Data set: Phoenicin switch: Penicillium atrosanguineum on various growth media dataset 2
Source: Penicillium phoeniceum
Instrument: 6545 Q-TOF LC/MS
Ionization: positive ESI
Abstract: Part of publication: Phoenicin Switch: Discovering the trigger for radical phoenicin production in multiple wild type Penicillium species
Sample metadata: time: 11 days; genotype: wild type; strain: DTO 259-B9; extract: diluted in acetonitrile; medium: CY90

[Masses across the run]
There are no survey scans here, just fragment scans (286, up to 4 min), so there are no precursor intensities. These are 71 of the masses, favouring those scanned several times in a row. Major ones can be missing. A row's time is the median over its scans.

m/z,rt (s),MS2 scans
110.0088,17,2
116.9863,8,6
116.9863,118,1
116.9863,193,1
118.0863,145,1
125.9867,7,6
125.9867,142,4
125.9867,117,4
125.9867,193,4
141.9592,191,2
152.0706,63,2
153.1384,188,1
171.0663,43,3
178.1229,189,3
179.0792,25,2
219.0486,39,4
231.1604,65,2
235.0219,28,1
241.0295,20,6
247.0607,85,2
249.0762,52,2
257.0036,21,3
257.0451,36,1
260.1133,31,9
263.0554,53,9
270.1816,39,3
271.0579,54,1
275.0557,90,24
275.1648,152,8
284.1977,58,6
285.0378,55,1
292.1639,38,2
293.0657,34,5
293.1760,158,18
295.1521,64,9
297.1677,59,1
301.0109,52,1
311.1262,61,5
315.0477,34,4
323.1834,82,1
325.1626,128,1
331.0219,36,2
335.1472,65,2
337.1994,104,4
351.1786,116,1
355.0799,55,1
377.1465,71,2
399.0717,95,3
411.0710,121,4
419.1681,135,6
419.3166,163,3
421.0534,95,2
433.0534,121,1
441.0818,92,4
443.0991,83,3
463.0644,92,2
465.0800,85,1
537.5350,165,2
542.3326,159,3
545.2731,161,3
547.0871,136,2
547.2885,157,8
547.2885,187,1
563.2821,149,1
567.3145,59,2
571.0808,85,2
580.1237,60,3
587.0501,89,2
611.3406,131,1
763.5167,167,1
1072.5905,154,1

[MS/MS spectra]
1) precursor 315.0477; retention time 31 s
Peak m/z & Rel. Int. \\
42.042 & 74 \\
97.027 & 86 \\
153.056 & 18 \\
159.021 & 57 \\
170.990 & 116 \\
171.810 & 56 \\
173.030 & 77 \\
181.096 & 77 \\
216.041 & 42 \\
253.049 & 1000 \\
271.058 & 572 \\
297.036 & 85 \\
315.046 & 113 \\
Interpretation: Ion C14H12NaO7+, likely [M+Na]+ of C14H12O7; structure open. This ion alone may not settle the call.
Fragment ions:
  253.049 = C13H10NaO4+ loss of CH2O3
  271.058 = C13H12NaO5+ loss of CO2
  297.036 = C14H10NaO6+ loss of H2O
  315.046 = C14H12NaO7+ precursor

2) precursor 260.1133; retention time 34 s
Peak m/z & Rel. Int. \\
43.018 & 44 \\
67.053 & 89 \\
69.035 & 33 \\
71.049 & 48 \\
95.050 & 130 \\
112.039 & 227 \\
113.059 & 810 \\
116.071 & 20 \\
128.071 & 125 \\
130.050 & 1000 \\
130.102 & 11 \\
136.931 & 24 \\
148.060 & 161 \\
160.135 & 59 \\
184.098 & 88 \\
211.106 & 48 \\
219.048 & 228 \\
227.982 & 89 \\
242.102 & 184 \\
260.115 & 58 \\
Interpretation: Ion C11H18NO6+, likely [M+H]+ of C11H17NO6; structure open.
Fragment ions:
  43.018 = C2H3O+
  67.053 = C5H7+ loss of C6H11NO6
  71.049 = C4H7O+ loss of C7H11NO5
  95.050 = C6H7O+ loss of C5H11NO5
  112.039 = C5H6NO2+ loss of C6H12O4
  113.059 = C6H9O2+ loss of C5H9NO4
  128.071 = C6H10NO2+ loss of C5H8O4
  130.050 = C5H8NO3+ loss of C6H10O3
  148.060 = C5H10NO4+ loss of C6H8O2
  184.098 = C9H14NO3+ loss of C2H4O3
  242.102 = C11H16NO5+ loss of H2O
  260.115 = C11H18NO6+ precursor

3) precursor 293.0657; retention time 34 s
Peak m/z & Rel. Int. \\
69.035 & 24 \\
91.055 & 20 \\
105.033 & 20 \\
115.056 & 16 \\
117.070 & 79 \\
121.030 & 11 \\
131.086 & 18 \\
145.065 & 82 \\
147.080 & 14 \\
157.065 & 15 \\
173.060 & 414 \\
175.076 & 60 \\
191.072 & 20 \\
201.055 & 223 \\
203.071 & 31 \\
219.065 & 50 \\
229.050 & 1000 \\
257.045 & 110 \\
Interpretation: Comes out with scan 1, and together they fit one molecule, C14H12O7, as [M+Na]+ there and [M+H]+ here. The ion is then C14H13O7+.
Fragment ions:
  117.070 = C9H9+ loss of C5H4O7
  145.065 = C10H9O+ loss of C4H4O6
  173.060 = C11H9O2+ loss of C3H4O5
  175.076 = C11H11O2+ loss of C3H2O5
  201.055 = C12H9O3+ loss of C2H4O4
  219.065 = C12H11O4+ loss of C2H2O3
  229.050 = C13H9O4+ loss of CH2O2 + H2O
  257.045 = C14H9O5+ loss of 2 H2O

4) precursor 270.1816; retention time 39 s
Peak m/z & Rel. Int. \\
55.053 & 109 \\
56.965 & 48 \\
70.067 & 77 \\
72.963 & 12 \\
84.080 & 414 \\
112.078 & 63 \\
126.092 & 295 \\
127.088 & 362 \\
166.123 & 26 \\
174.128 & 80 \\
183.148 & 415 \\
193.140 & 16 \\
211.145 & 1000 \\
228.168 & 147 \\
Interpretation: Ion C13H24N3O3+, likely [M+H]+ of C13H23N3O3; structure open. Likely class: Carboxylic acids and derivatives.
Fragment ions:
  55.053 = C4H7+
  84.080 = C5H10N+ loss of C8H14N2O3
  126.092 = C7H12NO+ loss of C6H12N2O2
  127.088 = C6H11N2O+ loss of C7H13NO2
  174.128 = C12H16N+
  183.148 = C10H19N2O+ loss of C3H5NO2
  211.145 = C11H19N2O2+ loss of C2H5NO
  228.168 = C11H22N3O2+ loss of C2H2O
Candidates for C13H23N3O3 [M+H]+, with the chance of each:
  0.16 CC(=O)NCCCCC1NC(=O)C(C(C)C)NC1=O (in silico)
  0.84 other

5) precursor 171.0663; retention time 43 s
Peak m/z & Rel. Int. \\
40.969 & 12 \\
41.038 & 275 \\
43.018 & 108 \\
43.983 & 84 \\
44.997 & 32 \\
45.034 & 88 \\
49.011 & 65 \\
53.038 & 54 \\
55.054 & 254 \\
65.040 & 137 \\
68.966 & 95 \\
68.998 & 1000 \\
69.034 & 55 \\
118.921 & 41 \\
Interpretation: Ion C8H11O4+, likely [M+H]+ of C8H10O4; structure open.
Fragment ions:
  41.038 = C3H5+ loss of C5H6O4
  43.018 = C2H3O+ loss of C6H8O3
  45.034 = C2H5O+ loss of C6H6O3
  53.038 = C4H5+ loss of C4H6O4
  55.054 = C4H7+ loss of C4H4O4
  65.040 = C5H5+ loss of C3H6O4
  68.998 = C3HO2+ loss of C5H10O2
  69.034 = C4H5O+ loss of C4H6O3
Candidates for C8H10O4 [M+H]+, with the chance of each:
  0.07 methyl 4-cyclopropyl-2,4-dioxobutanoate, COC(=O)C(=O)CC(=O)C1CC1
  0.05 methyl 2-hydroxy-4-oxocyclohex-2-ene-1-carboxylate, COC(=O)C1CCC(=O)C=C1O
  0.03 methyl 2,6-dioxocyclohexane-1-carboxylate, COC(=O)C1C(=O)CCCC1=O
  0.85 other

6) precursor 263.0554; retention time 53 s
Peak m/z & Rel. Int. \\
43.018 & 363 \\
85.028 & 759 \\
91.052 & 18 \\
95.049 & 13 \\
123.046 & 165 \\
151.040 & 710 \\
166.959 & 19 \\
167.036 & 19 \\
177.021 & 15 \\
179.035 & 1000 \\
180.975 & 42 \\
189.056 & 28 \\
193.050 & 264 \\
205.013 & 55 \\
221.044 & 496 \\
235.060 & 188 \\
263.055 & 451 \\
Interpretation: Ion C13H11O6+, likely [M+H]+ of C13H10O6; structure open.
Fragment ions:
  43.018 = C2H3O+
  85.028 = C4H5O2+ loss of C9H6O4
  123.046 = C7H7O2+ loss of C6H4O4
  151.040 = C8H7O3+ loss of C5H4O3
  179.035 = C9H7O4+ loss of C4H4O2
  193.050 = C10H9O4+ loss of C3H2O2
  221.044 = C11H9O5+ loss of C2H2O
  235.060 = C12H11O5+ loss of CO
  263.055 = C13H11O6+ precursor
Candidates for C13H10O6 [M+H]+, with the chance of each:
  0.34 CC1=CC(=O)C(=Cc2c(O)cc(C)oc2=O)C(=O)O1
  0.06 Erubescenschromone A, CC1=CC(=O)C2(COc3cc(O)c(O)cc3C2=O)O1
  0.60 other

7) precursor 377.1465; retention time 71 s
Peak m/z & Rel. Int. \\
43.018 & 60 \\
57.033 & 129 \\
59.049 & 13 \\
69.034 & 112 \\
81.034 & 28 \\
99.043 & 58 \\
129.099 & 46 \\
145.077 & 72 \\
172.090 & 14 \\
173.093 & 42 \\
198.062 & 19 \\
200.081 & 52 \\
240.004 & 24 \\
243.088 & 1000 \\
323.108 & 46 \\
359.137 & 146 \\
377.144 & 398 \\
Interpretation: Formula C17H20N4O6, ion [M+H]+. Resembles Riboflavin (Cc1cc2nc3c(=O)[nH]c(=O)nc-3n(CC(O)C(O)C(O)CO)c2cc1C) but not peak for peak; possibly an isomer. Class: Organoheterocyclic compounds > Pteridines and derivatives.
Fragment ions:
  57.033 = C3H5O+
  59.049 = C3H7O+
  69.034 = C4H5O+
  81.034 = C5H5O+
  99.043 = C5H7O2+
  200.081 = C11H10N3O+ loss of C6H11NO5
  359.137 = C17H19N4O5+ loss of H2O
  377.144 = C17H21N4O6+ precursor

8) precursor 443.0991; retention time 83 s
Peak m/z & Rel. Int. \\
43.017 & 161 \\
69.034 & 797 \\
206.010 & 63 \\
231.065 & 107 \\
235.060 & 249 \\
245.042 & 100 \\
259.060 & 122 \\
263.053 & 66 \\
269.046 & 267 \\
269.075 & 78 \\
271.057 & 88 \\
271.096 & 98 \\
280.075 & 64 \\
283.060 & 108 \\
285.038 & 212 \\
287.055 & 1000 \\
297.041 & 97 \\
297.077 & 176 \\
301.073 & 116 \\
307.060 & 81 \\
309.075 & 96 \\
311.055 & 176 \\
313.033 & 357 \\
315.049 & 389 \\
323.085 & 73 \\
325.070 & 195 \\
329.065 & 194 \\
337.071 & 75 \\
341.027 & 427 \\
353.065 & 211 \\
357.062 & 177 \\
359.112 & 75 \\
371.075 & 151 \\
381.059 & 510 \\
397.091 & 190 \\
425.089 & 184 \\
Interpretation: Ion C22H19O10+, likely [M+H]+ of C22H18O10; structure open.
Fragment ions:
  43.017 = C2H3O+
  69.034 = C4H5O+
  231.065 = C13H11O4+
  235.060 = C12H11O5+
  245.042 = C13H9O5+ loss of C9H10O5
  259.060 = C14H11O5+ loss of C8H8O5
  263.053 = C13H11O6+ loss of C9H8O4
  269.046 = C15H9O5+ loss of C7H10O5
  271.057 = C15H11O5+ loss of C7H8O5
  271.096 = C16H15O4+ loss of C6H4O6
  283.060 = C16H11O5+ loss of C6H8O5
  285.038 = C15H9O6+ loss of C7H10O4
  287.055 = C15H11O6+ loss of C7H8O4
  297.041 = C16H9O6+ loss of C6H10O4
  297.077 = C17H13O5+ loss of C5H6O5
  301.073 = C16H13O6+ loss of C6H6O4
  307.060 = C18H11O5+ loss of C4H8O5
  309.075 = C18H13O5+ loss of C4H6O5
  311.055 = C17H11O6+ loss of C5H8O4
  313.033 = C16H9O7+ loss of C6H10O3
  315.049 = C16H11O7+ loss of C6H8O3
  325.070 = C18H13O6+ loss of C4H6O4
  329.065 = C17H13O7+ loss of C5H6O3
  337.071 = C19H13O6+ loss of C3H6O4
  341.027 = C17H9O8+ loss of C5H10O2
  353.065 = C19H13O7+ loss of C3H6O3
  357.062 = C18H13O8+ loss of C4H6O2
  359.112 = C19H19O7+ loss of C3O3
  371.075 = C19H15O8+ loss of C3H4O2
  381.059 = C20H13O8+ loss of C2H6O2
  397.091 = C21H17O8+ loss of CH2O2
  425.089 = C22H17O9+ loss of H2O

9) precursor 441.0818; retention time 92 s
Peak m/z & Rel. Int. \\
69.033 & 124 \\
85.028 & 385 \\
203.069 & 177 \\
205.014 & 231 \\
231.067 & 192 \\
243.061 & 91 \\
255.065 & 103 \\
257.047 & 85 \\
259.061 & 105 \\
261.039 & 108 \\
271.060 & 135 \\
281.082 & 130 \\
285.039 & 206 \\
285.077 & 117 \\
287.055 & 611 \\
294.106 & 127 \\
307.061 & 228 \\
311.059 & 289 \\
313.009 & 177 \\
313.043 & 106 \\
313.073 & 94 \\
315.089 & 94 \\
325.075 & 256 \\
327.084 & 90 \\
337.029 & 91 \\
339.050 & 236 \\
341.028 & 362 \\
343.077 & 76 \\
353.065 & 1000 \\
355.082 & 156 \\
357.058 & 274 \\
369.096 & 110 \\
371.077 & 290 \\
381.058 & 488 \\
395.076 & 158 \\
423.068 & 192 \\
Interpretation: Ion C22H17O10+, likely [M+H]+ of C22H16O10; structure open.
Fragment ions:
  69.033 = C4H5O+
  85.028 = C4H5O2+
  203.069 = C12H11O3+
  231.067 = C13H11O4+
  255.065 = C15H11O4+ loss of C7H6O6
  259.061 = C14H11O5+ loss of C8H6O5
  261.039 = C13H9O6+ loss of C9H8O4
  271.060 = C15H11O5+ loss of C7H6O5
  281.082 = C17H13O4+ loss of C5H4O6
  285.039 = C15H9O6+ loss of C7H8O4
  285.077 = C16H13O5+ loss of C6H4O5
  287.055 = C15H11O6+ loss of C7H6O4
  307.061 = C18H11O5+ loss of C4H6O5
  313.073 = C17H13O6+ loss of C5H4O4
  327.084 = C18H15O6+ loss of C4H2O4
  339.050 = C18H11O7+ loss of C4H6O3
  341.028 = C17H9O8+ loss of C5H8O2
  343.077 = C18H15O7+ loss of C4H2O3
  353.065 = C19H13O7+ loss of C3H4O3
  355.082 = C19H15O7+ loss of C3H2O3
  357.058 = C18H13O8+ loss of C4H4O2
  369.096 = C20H17O7+ loss of C2O3
  371.077 = C19H15O8+ loss of C3H2O2
  381.058 = C20H13O8+ loss of C2H4O2
  395.076 = C21H15O8+ loss of CH2O2
  423.068 = C22H15O9+ loss of H2O

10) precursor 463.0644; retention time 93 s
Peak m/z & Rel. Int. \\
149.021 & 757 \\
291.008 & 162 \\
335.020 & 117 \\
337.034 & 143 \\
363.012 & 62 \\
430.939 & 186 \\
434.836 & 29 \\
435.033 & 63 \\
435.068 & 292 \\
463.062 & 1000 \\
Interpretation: Appears at about the same time as scan 9, and the two masses fit one molecule, C22H16O10, as [M+H]+ there and [M+Na]+ here. So this ion is probably C22H16NaO10+.
Fragment ions:
  149.021 = C6H6NaO3+
  435.033 = C20H12NaO10+ loss of C2H4
  435.068 = C21H16NaO9+ loss of CO
  463.062 = C22H16NaO10+ precursor

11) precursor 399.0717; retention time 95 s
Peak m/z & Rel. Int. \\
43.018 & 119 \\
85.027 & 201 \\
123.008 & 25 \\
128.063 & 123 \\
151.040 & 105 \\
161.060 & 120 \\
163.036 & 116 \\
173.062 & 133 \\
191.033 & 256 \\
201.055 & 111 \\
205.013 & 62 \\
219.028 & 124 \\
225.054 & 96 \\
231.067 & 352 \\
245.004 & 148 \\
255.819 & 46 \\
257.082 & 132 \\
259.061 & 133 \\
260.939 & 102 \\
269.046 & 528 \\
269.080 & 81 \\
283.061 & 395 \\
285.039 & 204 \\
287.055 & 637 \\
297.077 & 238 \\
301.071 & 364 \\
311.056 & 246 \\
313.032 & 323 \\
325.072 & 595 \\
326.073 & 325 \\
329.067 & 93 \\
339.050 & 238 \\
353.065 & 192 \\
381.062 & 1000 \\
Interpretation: Ion C20H15O9+, likely [M+H]+ of C20H14O9; structure open.
Fragment ions:
  43.018 = C2H3O+
  85.027 = C4H5O2+
  151.040 = C8H7O3+
  161.060 = C10H9O2+
  191.033 = C10H7O4+
  201.055 = C12H9O3+ loss of C8H6O6
  219.028 = C11H7O5+ loss of C9H8O4
  225.054 = C14H9O3+ loss of C6H6O6
  231.067 = C13H11O4+ loss of C7H4O5
  259.061 = C14H11O5+ loss of C6H4O4
  269.046 = C15H9O5+ loss of C5H6O4
  269.080 = C16H13O4+ loss of C4H2O5
  283.061 = C16H11O5+ loss of C4H4O4
  285.039 = C15H9O6+ loss of C5H6O3
  287.055 = C15H11O6+ loss of C5H4O3
  297.077 = C17H13O5+ loss of C3H2O4
  301.071 = C16H13O6+ loss of C4H2O3
  311.056 = C17H11O6+ loss of C3H4O3
  313.032 = C16H9O7+ loss of C4H6O2
  325.072 = C18H13O6+ loss of C2H2O3
  329.067 = C17H13O7+ loss of C3H2O2
  339.050 = C18H11O7+ loss of C2H4O2
  353.065 = C19H13O7+ loss of CH2O2
  381.062 = C20H13O8+ loss of H2O

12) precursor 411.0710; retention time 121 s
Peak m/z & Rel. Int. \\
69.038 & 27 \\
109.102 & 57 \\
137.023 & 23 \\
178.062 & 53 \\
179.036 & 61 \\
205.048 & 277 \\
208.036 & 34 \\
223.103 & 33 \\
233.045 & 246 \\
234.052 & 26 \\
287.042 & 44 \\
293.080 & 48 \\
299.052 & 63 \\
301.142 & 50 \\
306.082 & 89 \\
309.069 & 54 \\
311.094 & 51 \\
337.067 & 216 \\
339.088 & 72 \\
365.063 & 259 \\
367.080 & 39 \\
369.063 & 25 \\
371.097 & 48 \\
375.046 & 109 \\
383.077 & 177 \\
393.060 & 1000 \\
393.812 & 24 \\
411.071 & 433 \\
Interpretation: Ion C21H15O9+, likely [M+H]+ of C21H14O9; structure open.
Fragment ions:
  205.048 = C11H9O4+
  233.045 = C12H9O5+ loss of C9H6O4
  293.080 = C18H13O4+ loss of C3H2O5
  299.052 = C16H11O6+ loss of C5H4O3
  337.067 = C19H13O6+ loss of C2H2O3
  339.088 = C19H15O6+ loss of C2O3
  365.063 = C20H13O7+ loss of CH2O2
  375.046 = C21H11O7+ loss of 2 H2O
  383.077 = C20H15O8+ loss of CO
  393.060 = C21H13O8+ loss of H2O
  411.071 = C21H15O9+ precursor

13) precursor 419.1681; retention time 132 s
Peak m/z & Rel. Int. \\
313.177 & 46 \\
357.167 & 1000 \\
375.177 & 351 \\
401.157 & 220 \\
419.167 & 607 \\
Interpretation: Ion C20H28NaO8+, likely [M+Na]+ of C20H28O8; structure open.
Fragment ions:
  313.177 = C18H26NaO3+ loss of C2H2O5
  357.167 = C19H26NaO5+ loss of CH2O3
  375.177 = C19H28NaO6+ loss of CO2
  401.157 = C20H26NaO7+ loss of H2O
  419.167 = C20H28NaO8+ precursor
Candidates for C20H28O8 [M+Na]+, with the chance of each:
  0.10 C=C1C2=CC(=O)C(C)(CC3OC(O)(C(C)CC)C(C)(C(=O)O)C3C(O)C1O)O2
  0.90 other

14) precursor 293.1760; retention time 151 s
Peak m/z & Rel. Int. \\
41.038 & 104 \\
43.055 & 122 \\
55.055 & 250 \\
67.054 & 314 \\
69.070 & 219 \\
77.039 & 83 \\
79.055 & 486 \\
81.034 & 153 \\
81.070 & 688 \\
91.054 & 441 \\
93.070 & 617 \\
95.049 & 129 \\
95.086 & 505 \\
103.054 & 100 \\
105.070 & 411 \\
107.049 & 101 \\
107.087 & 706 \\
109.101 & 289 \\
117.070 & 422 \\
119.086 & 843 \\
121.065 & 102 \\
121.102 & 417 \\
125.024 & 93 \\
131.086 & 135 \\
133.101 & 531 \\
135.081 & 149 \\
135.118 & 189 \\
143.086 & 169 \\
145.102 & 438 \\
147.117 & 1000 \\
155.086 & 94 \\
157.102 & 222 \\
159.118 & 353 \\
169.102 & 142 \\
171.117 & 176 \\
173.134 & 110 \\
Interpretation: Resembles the [M+H]+ spectrum of 3-HYDROXY-4-(SUCCIN-2-YL)-CARYOLANE delta-LACTONE (CC12CCC3C(CC3(C)C)C3(C1)OC(=O)CC(C(=O)O)C3CC2, m/z 321.2060); the precursor differs by -C2H4. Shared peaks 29, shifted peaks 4. Likely C17H24O4, observed as [M+H]+. The link is tentative.
Fragment ions:
  41.038 = C3H5+
  55.055 = C4H7+
  67.054 = C5H7+
  69.070 = C5H9+
  77.039 = C6H5+
  79.055 = C6H7+
  81.034 = C5H5O+
  81.070 = C6H9+
  91.054 = C7H7+
  93.070 = C7H9+
  95.049 = C6H7O+ loss of C11H18O3
  95.086 = C7H11+ loss of C10H14O4
  103.054 = C8H7+ loss of C9H18O4
  105.070 = C8H9+ loss of C9H16O4
  107.049 = C7H7O+ loss of C10H18O3
  107.087 = C8H11+ loss of C9H14O4
  109.101 = C8H13+ loss of C9H12O4
  117.070 = C9H9+ loss of C8H16O4
  119.086 = C9H11+ loss of C8H14O4
  121.065 = C8H9O+ loss of C9H16O3
  121.102 = C9H13+ loss of C8H12O4
  131.086 = C10H11+ loss of C7H14O4
  133.101 = C10H13+ loss of C7H12O4
  135.081 = C9H11O+ loss of C8H14O3
  135.118 = C10H15+ loss of C7H10O4
  143.086 = C11H11+ loss of C6H14O4
  145.102 = C11H13+ loss of C6H12O4
  147.117 = C11H15+ loss of C6H10O4
  155.086 = C12H11+
  157.102 = C12H13+ loss of C5H12O4
  159.118 = C12H15+ loss of C5H10O4
  171.117 = C13H15+ loss of C4H10O4
  173.134 = C13H17+ loss of C4H8O4

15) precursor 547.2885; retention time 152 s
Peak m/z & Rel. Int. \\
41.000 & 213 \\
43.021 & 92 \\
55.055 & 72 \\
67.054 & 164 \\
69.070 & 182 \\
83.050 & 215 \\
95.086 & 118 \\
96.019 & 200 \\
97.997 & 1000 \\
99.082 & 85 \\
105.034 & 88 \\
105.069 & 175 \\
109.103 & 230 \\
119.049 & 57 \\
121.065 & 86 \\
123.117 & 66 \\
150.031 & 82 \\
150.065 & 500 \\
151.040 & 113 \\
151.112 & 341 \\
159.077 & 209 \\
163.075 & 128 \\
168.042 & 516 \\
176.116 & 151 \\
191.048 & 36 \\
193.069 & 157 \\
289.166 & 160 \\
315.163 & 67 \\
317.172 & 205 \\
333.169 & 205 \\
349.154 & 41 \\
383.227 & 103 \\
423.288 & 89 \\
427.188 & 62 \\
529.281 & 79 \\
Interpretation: Ion C28H44NaO9+, likely [M+Na]+ of C28H44O9; structure open. A better scan would help confirm this.
Fragment ions:
  41.000 = H2NaO+
  55.055 = C4H7+
  67.054 = C5H7+
  69.070 = C5H9+
  83.050 = C5H7O+
  95.086 = C7H11+
  99.082 = C6H11O+
  105.034 = C7H5O+
  119.049 = C8H7O+
  121.065 = C8H9O+
  123.117 = C9H15+
  151.112 = C10H15O+
  159.077 = C9H12NaO+
  163.075 = C10H11O2+
  193.069 = C7H13O6+
  289.166 = C14H25O6+
  315.163 = C12H27O9+
  383.227 = C17H35O9+ loss of C11H9Na
  423.288 = C26H40NaO3+ loss of C2H4O6
  427.188 = C19H32NaO9+ loss of C9H12
  529.281 = C28H42NaO8+ loss of H2O
Candidates for C28H44O9 [M+Na]+, with the chance of each:
  0.32 CC=C(C)CC(C=C(C)C(O)C(C)C=C(C)C(O)C(C)C=CC(O)CC=CC(O)C(O)C(=O)O)C(=O)O
  0.68 other

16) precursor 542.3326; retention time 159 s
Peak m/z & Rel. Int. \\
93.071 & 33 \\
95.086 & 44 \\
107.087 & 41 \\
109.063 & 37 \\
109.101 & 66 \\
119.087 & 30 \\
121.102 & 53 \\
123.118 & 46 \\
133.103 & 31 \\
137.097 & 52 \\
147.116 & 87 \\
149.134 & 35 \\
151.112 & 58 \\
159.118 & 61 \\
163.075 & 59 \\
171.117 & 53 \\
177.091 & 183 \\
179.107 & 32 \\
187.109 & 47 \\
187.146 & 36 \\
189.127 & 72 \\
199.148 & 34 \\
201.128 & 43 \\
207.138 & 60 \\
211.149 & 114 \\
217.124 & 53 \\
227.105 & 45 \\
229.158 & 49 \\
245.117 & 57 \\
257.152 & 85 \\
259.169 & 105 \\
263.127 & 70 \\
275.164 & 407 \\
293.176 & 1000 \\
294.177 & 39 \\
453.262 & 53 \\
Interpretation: Comes out with scan 15, and together they fit one molecule, C28H44O9, as [M+Na]+ there and [M+NH4]+ here. So this ion is probably C28H48NO9+.
Fragment ions:
  95.086 = C7H11+
  107.087 = C8H11+
  109.101 = C8H13+
  121.102 = C9H13+
  123.118 = C9H15+
  137.097 = C9H13O+
  147.116 = C11H15+
  151.112 = C10H15O+
  159.118 = C12H15+
  163.075 = C10H11O2+
  171.117 = C13H15+
  177.091 = C11H13O2+
  187.109 = C13H15O+
  189.127 = C13H17O+
  201.128 = C14H17O+
  207.138 = C13H19O2+
  211.149 = C16H19+
  217.124 = C14H17O2+
  227.105 = C15H15O2+
  229.158 = C16H21O+
  245.117 = C15H17O3+
  257.152 = C17H21O2+
  259.169 = C17H23O2+
  263.127 = C15H19O4+
  275.164 = C17H23O3+
  293.176 = C17H25O4+
  453.262 = C28H37O5+

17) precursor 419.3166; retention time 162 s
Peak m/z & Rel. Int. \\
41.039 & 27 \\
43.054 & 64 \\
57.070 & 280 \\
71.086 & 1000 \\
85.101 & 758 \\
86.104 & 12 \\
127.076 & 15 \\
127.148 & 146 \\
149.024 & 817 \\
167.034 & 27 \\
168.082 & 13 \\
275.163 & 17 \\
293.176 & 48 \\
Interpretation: [M+H]+ of C26H42O4; probably Diisononyl phthalate, CC(C)CCCCCCOC(=O)c1ccccc1C(=O)OCCCCCCC(C)C or a near isomer. Likely class: Benzene and substituted derivatives. A better scan would help confirm this.
Fragment ions:
  43.054 = C3H7+
  57.070 = C4H9+
  71.086 = C5H11+
  85.101 = C6H13+
  127.148 = C9H19+
  149.024 = C8H5O3+
  293.176 = C17H25O4+ loss of C9H18

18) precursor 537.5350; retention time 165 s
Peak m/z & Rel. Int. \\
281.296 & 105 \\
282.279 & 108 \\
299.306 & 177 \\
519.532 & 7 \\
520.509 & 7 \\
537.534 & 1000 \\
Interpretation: [M+H]+ of C34H68N2O2; a weak lead is N-[2-(hexadecanoylamino)ethyl]hexadecanamide, CCCCCCCCCCCCCCCC(=O)NCCNC(=O)CCCCCCCCCCCCCCC or something close to it. Likely class: Fatty Acyls.
Fragment ions:
  281.296 = C18H37N2+
  282.279 = C18H36NO+
  299.306 = C18H39N2O+
  537.534 = C34H69N2O2+ precursor

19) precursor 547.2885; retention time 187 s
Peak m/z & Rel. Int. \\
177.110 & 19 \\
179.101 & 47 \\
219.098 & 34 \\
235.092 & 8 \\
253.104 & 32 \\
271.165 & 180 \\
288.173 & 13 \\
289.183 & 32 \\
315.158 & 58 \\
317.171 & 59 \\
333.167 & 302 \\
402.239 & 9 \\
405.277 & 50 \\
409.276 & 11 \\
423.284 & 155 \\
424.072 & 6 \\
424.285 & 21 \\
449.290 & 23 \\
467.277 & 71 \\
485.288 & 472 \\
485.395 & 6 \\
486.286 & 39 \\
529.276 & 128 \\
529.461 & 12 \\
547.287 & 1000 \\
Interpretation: [M+Na]+ of C28H44O9; a weak lead is CC=C(C)CC(C=C(C)C(O)C(C)C=C(C)C(O)C(C)C=CC(O)CC=CC(O)C(O)C(=O)O)C(=O)O or something close to it.
Fragment ions:
  271.165 = C16H24NaO2+
  405.277 = C26H38NaO2+ loss of C2H6O7
  423.284 = C26H40NaO3+ loss of C2H4O6
  467.277 = C27H40NaO5+ loss of CH4O4
  485.288 = C27H42NaO6+ loss of CH2O3
  529.276 = C28H42NaO8+ loss of H2O
  547.287 = C28H44NaO9+ precursor
Candidates for C28H44O9 [M+Na]+, with the chance of each:
  0.35 CC=C(C)CC(C=C(C)C(O)C(C)C=C(C)C(O)C(C)C=CC(O)CC=CC(O)C(O)C(=O)O)C(=O)O
  0.65 other

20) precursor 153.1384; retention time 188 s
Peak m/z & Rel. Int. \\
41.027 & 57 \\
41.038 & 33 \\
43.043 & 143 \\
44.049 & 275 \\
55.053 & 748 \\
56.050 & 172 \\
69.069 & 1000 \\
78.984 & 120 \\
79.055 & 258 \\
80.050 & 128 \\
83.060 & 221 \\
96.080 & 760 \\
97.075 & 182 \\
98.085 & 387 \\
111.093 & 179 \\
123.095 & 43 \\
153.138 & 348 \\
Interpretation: Tentative: 1,8-Diazabicyclo[5.4.0]undec-7-ene (C9H16N2, [M+H]+), C1CCC2=NCCCN2CC1, or a close isomer. (Organoheterocyclic compounds > Azepanes).
Fragment ions:
  41.038 = C3H5+ loss of C6H12N2
  44.049 = C2H6N+ loss of C7H11N
  55.053 = C4H7+ loss of C5H10N2
  56.050 = C3H6N+ loss of C6H11N
  69.069 = C5H9+ loss of C4H8N2
  79.055 = C6H7+ loss of C3H10N2
  80.050 = C5H6N+ loss of C4H11N
  83.060 = C4H7N2+ loss of C5H10
  96.080 = C6H10N+ loss of C3H7N
  97.075 = C5H9N2+ loss of C4H8
  111.093 = C6H11N2+ loss of C3H6
  153.138 = C9H17N2+ precursor

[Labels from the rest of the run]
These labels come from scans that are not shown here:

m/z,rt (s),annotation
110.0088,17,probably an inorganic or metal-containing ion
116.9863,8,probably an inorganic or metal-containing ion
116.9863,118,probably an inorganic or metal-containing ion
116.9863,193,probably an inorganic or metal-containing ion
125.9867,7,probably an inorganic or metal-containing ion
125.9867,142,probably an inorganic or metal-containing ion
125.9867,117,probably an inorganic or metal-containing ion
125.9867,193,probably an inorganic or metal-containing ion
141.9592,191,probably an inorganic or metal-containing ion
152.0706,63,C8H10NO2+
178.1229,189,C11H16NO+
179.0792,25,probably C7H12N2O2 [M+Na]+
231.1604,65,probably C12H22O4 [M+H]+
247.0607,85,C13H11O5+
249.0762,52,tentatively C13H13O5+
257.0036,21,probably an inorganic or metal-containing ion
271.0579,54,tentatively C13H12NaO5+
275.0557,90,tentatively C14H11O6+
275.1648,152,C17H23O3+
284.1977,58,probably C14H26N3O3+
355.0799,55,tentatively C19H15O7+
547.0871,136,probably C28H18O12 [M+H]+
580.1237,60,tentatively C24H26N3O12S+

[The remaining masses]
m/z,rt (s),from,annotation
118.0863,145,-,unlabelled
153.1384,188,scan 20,"tentatively 1,8-Diazabicyclo[5.4.0]undec-7-ene or an isomer, C9H16N2 [M+H]+, usually a lab contaminant"
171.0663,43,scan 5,probably C8H10O4 [M+H]+
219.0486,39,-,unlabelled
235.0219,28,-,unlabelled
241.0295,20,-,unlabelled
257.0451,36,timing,probably [M+H-2H2O]+ of the molecule that gives 293.0657 (C14H12O7)
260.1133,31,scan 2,probably C11H17NO6 [M+H]+
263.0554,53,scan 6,probably C13H10O6 [M+H]+
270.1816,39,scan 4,probably C13H23N3O3 [M+H]+
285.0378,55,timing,probably [M+Na]+ of the molecule that gives 263.0554 (C13H10O6)
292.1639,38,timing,probably [M+Na]+ of the molecule that gives 270.1816 (C13H23N3O3)
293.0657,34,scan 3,probably C14H12O7 [M+H]+
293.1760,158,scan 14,probably C17H24O4 [M+H]+
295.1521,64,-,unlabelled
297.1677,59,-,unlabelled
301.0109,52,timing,probably [M+K]+ of the molecule that gives 263.0554 (C13H10O6)
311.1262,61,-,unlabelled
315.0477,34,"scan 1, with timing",probably [M+Na]+ of the molecule that gives 293.0657 (C14H12O7)
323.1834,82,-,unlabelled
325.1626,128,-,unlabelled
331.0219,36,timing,probably [M+K]+ of the molecule that gives 293.0657 (C14H12O7)
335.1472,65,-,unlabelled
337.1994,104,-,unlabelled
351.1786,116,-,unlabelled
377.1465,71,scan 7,"tentatively Riboflavin or an isomer, C17H20N4O6 [M+H]+"
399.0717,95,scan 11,probably C20H14O9 [M+H]+
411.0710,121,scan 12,probably C21H14O9 [M+H]+
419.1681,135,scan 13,probably C20H28O8 [M+Na]+
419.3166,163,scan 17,"likely Diisononyl phthalate or an isomer, C26H42O4 [M+H]+, usually a lab contaminant"
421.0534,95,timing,probably [M+Na]+ of the molecule that gives 399.0717 (C20H14O9)
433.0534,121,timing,probably [M+Na]+ of the molecule that gives 411.0710 (C21H14O9)
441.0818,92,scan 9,probably C22H16O10 [M+H]+
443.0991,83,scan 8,probably C22H18O10 [M+H]+
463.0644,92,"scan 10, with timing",probably [M+Na]+ of the molecule that gives 441.0818 (C22H16O10)
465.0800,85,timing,probably [M+Na]+ of the molecule that gives 443.0991 (C22H18O10)
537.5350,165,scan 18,"tentatively N-[2-(hexadecanoylamino)ethyl]hexadecanamide or an isomer, C34H68N2O2 [M+H]+, usually a lab contaminant"
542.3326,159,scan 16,probably C28H44O9 [M+NH4]+
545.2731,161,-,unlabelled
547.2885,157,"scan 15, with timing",probably [M+Na]+ of the molecule that gives 542.3326 (C28H44O9)
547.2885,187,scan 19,"tentatively CC=C(C)CC(C=C(C)C(O)C(C)C=C(C)C(O)C(C)C=CC(O)CC=CC(O)C(O)C(=O)O)C(=O)O or an isomer, C28H44O9 [M+Na]+"
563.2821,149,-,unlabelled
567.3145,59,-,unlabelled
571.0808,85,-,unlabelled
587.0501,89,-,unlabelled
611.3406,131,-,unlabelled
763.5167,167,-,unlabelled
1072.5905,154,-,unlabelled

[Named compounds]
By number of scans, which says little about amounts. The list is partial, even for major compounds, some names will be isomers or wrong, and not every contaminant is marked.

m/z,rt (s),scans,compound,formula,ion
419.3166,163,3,"likely Diisononyl phthalate or an isomer, usually a lab contaminant",C26H42O4,[M+H]+
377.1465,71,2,tentatively Riboflavin or an isomer,C17H20N4O6,[M+H]+
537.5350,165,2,"tentatively N-[2-(hexadecanoylamino)ethyl]hexadecanamide or an isomer, usually a lab contaminant",C34H68N2O2,[M+H]+
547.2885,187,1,tentatively CC=C(C)CC(C=C(C)C(O)C(C)C=C(C)C(O)C(C)C=CC(O)CC=CC(O)C(O)C(=O)O)C(=O)O or an isomer,C28H44O9,[M+Na]+
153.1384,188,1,"tentatively 1,8-Diazabicyclo[5.4.0]undec-7-ene or an isomer, usually a lab contaminant",C9H16N2,[M+H]+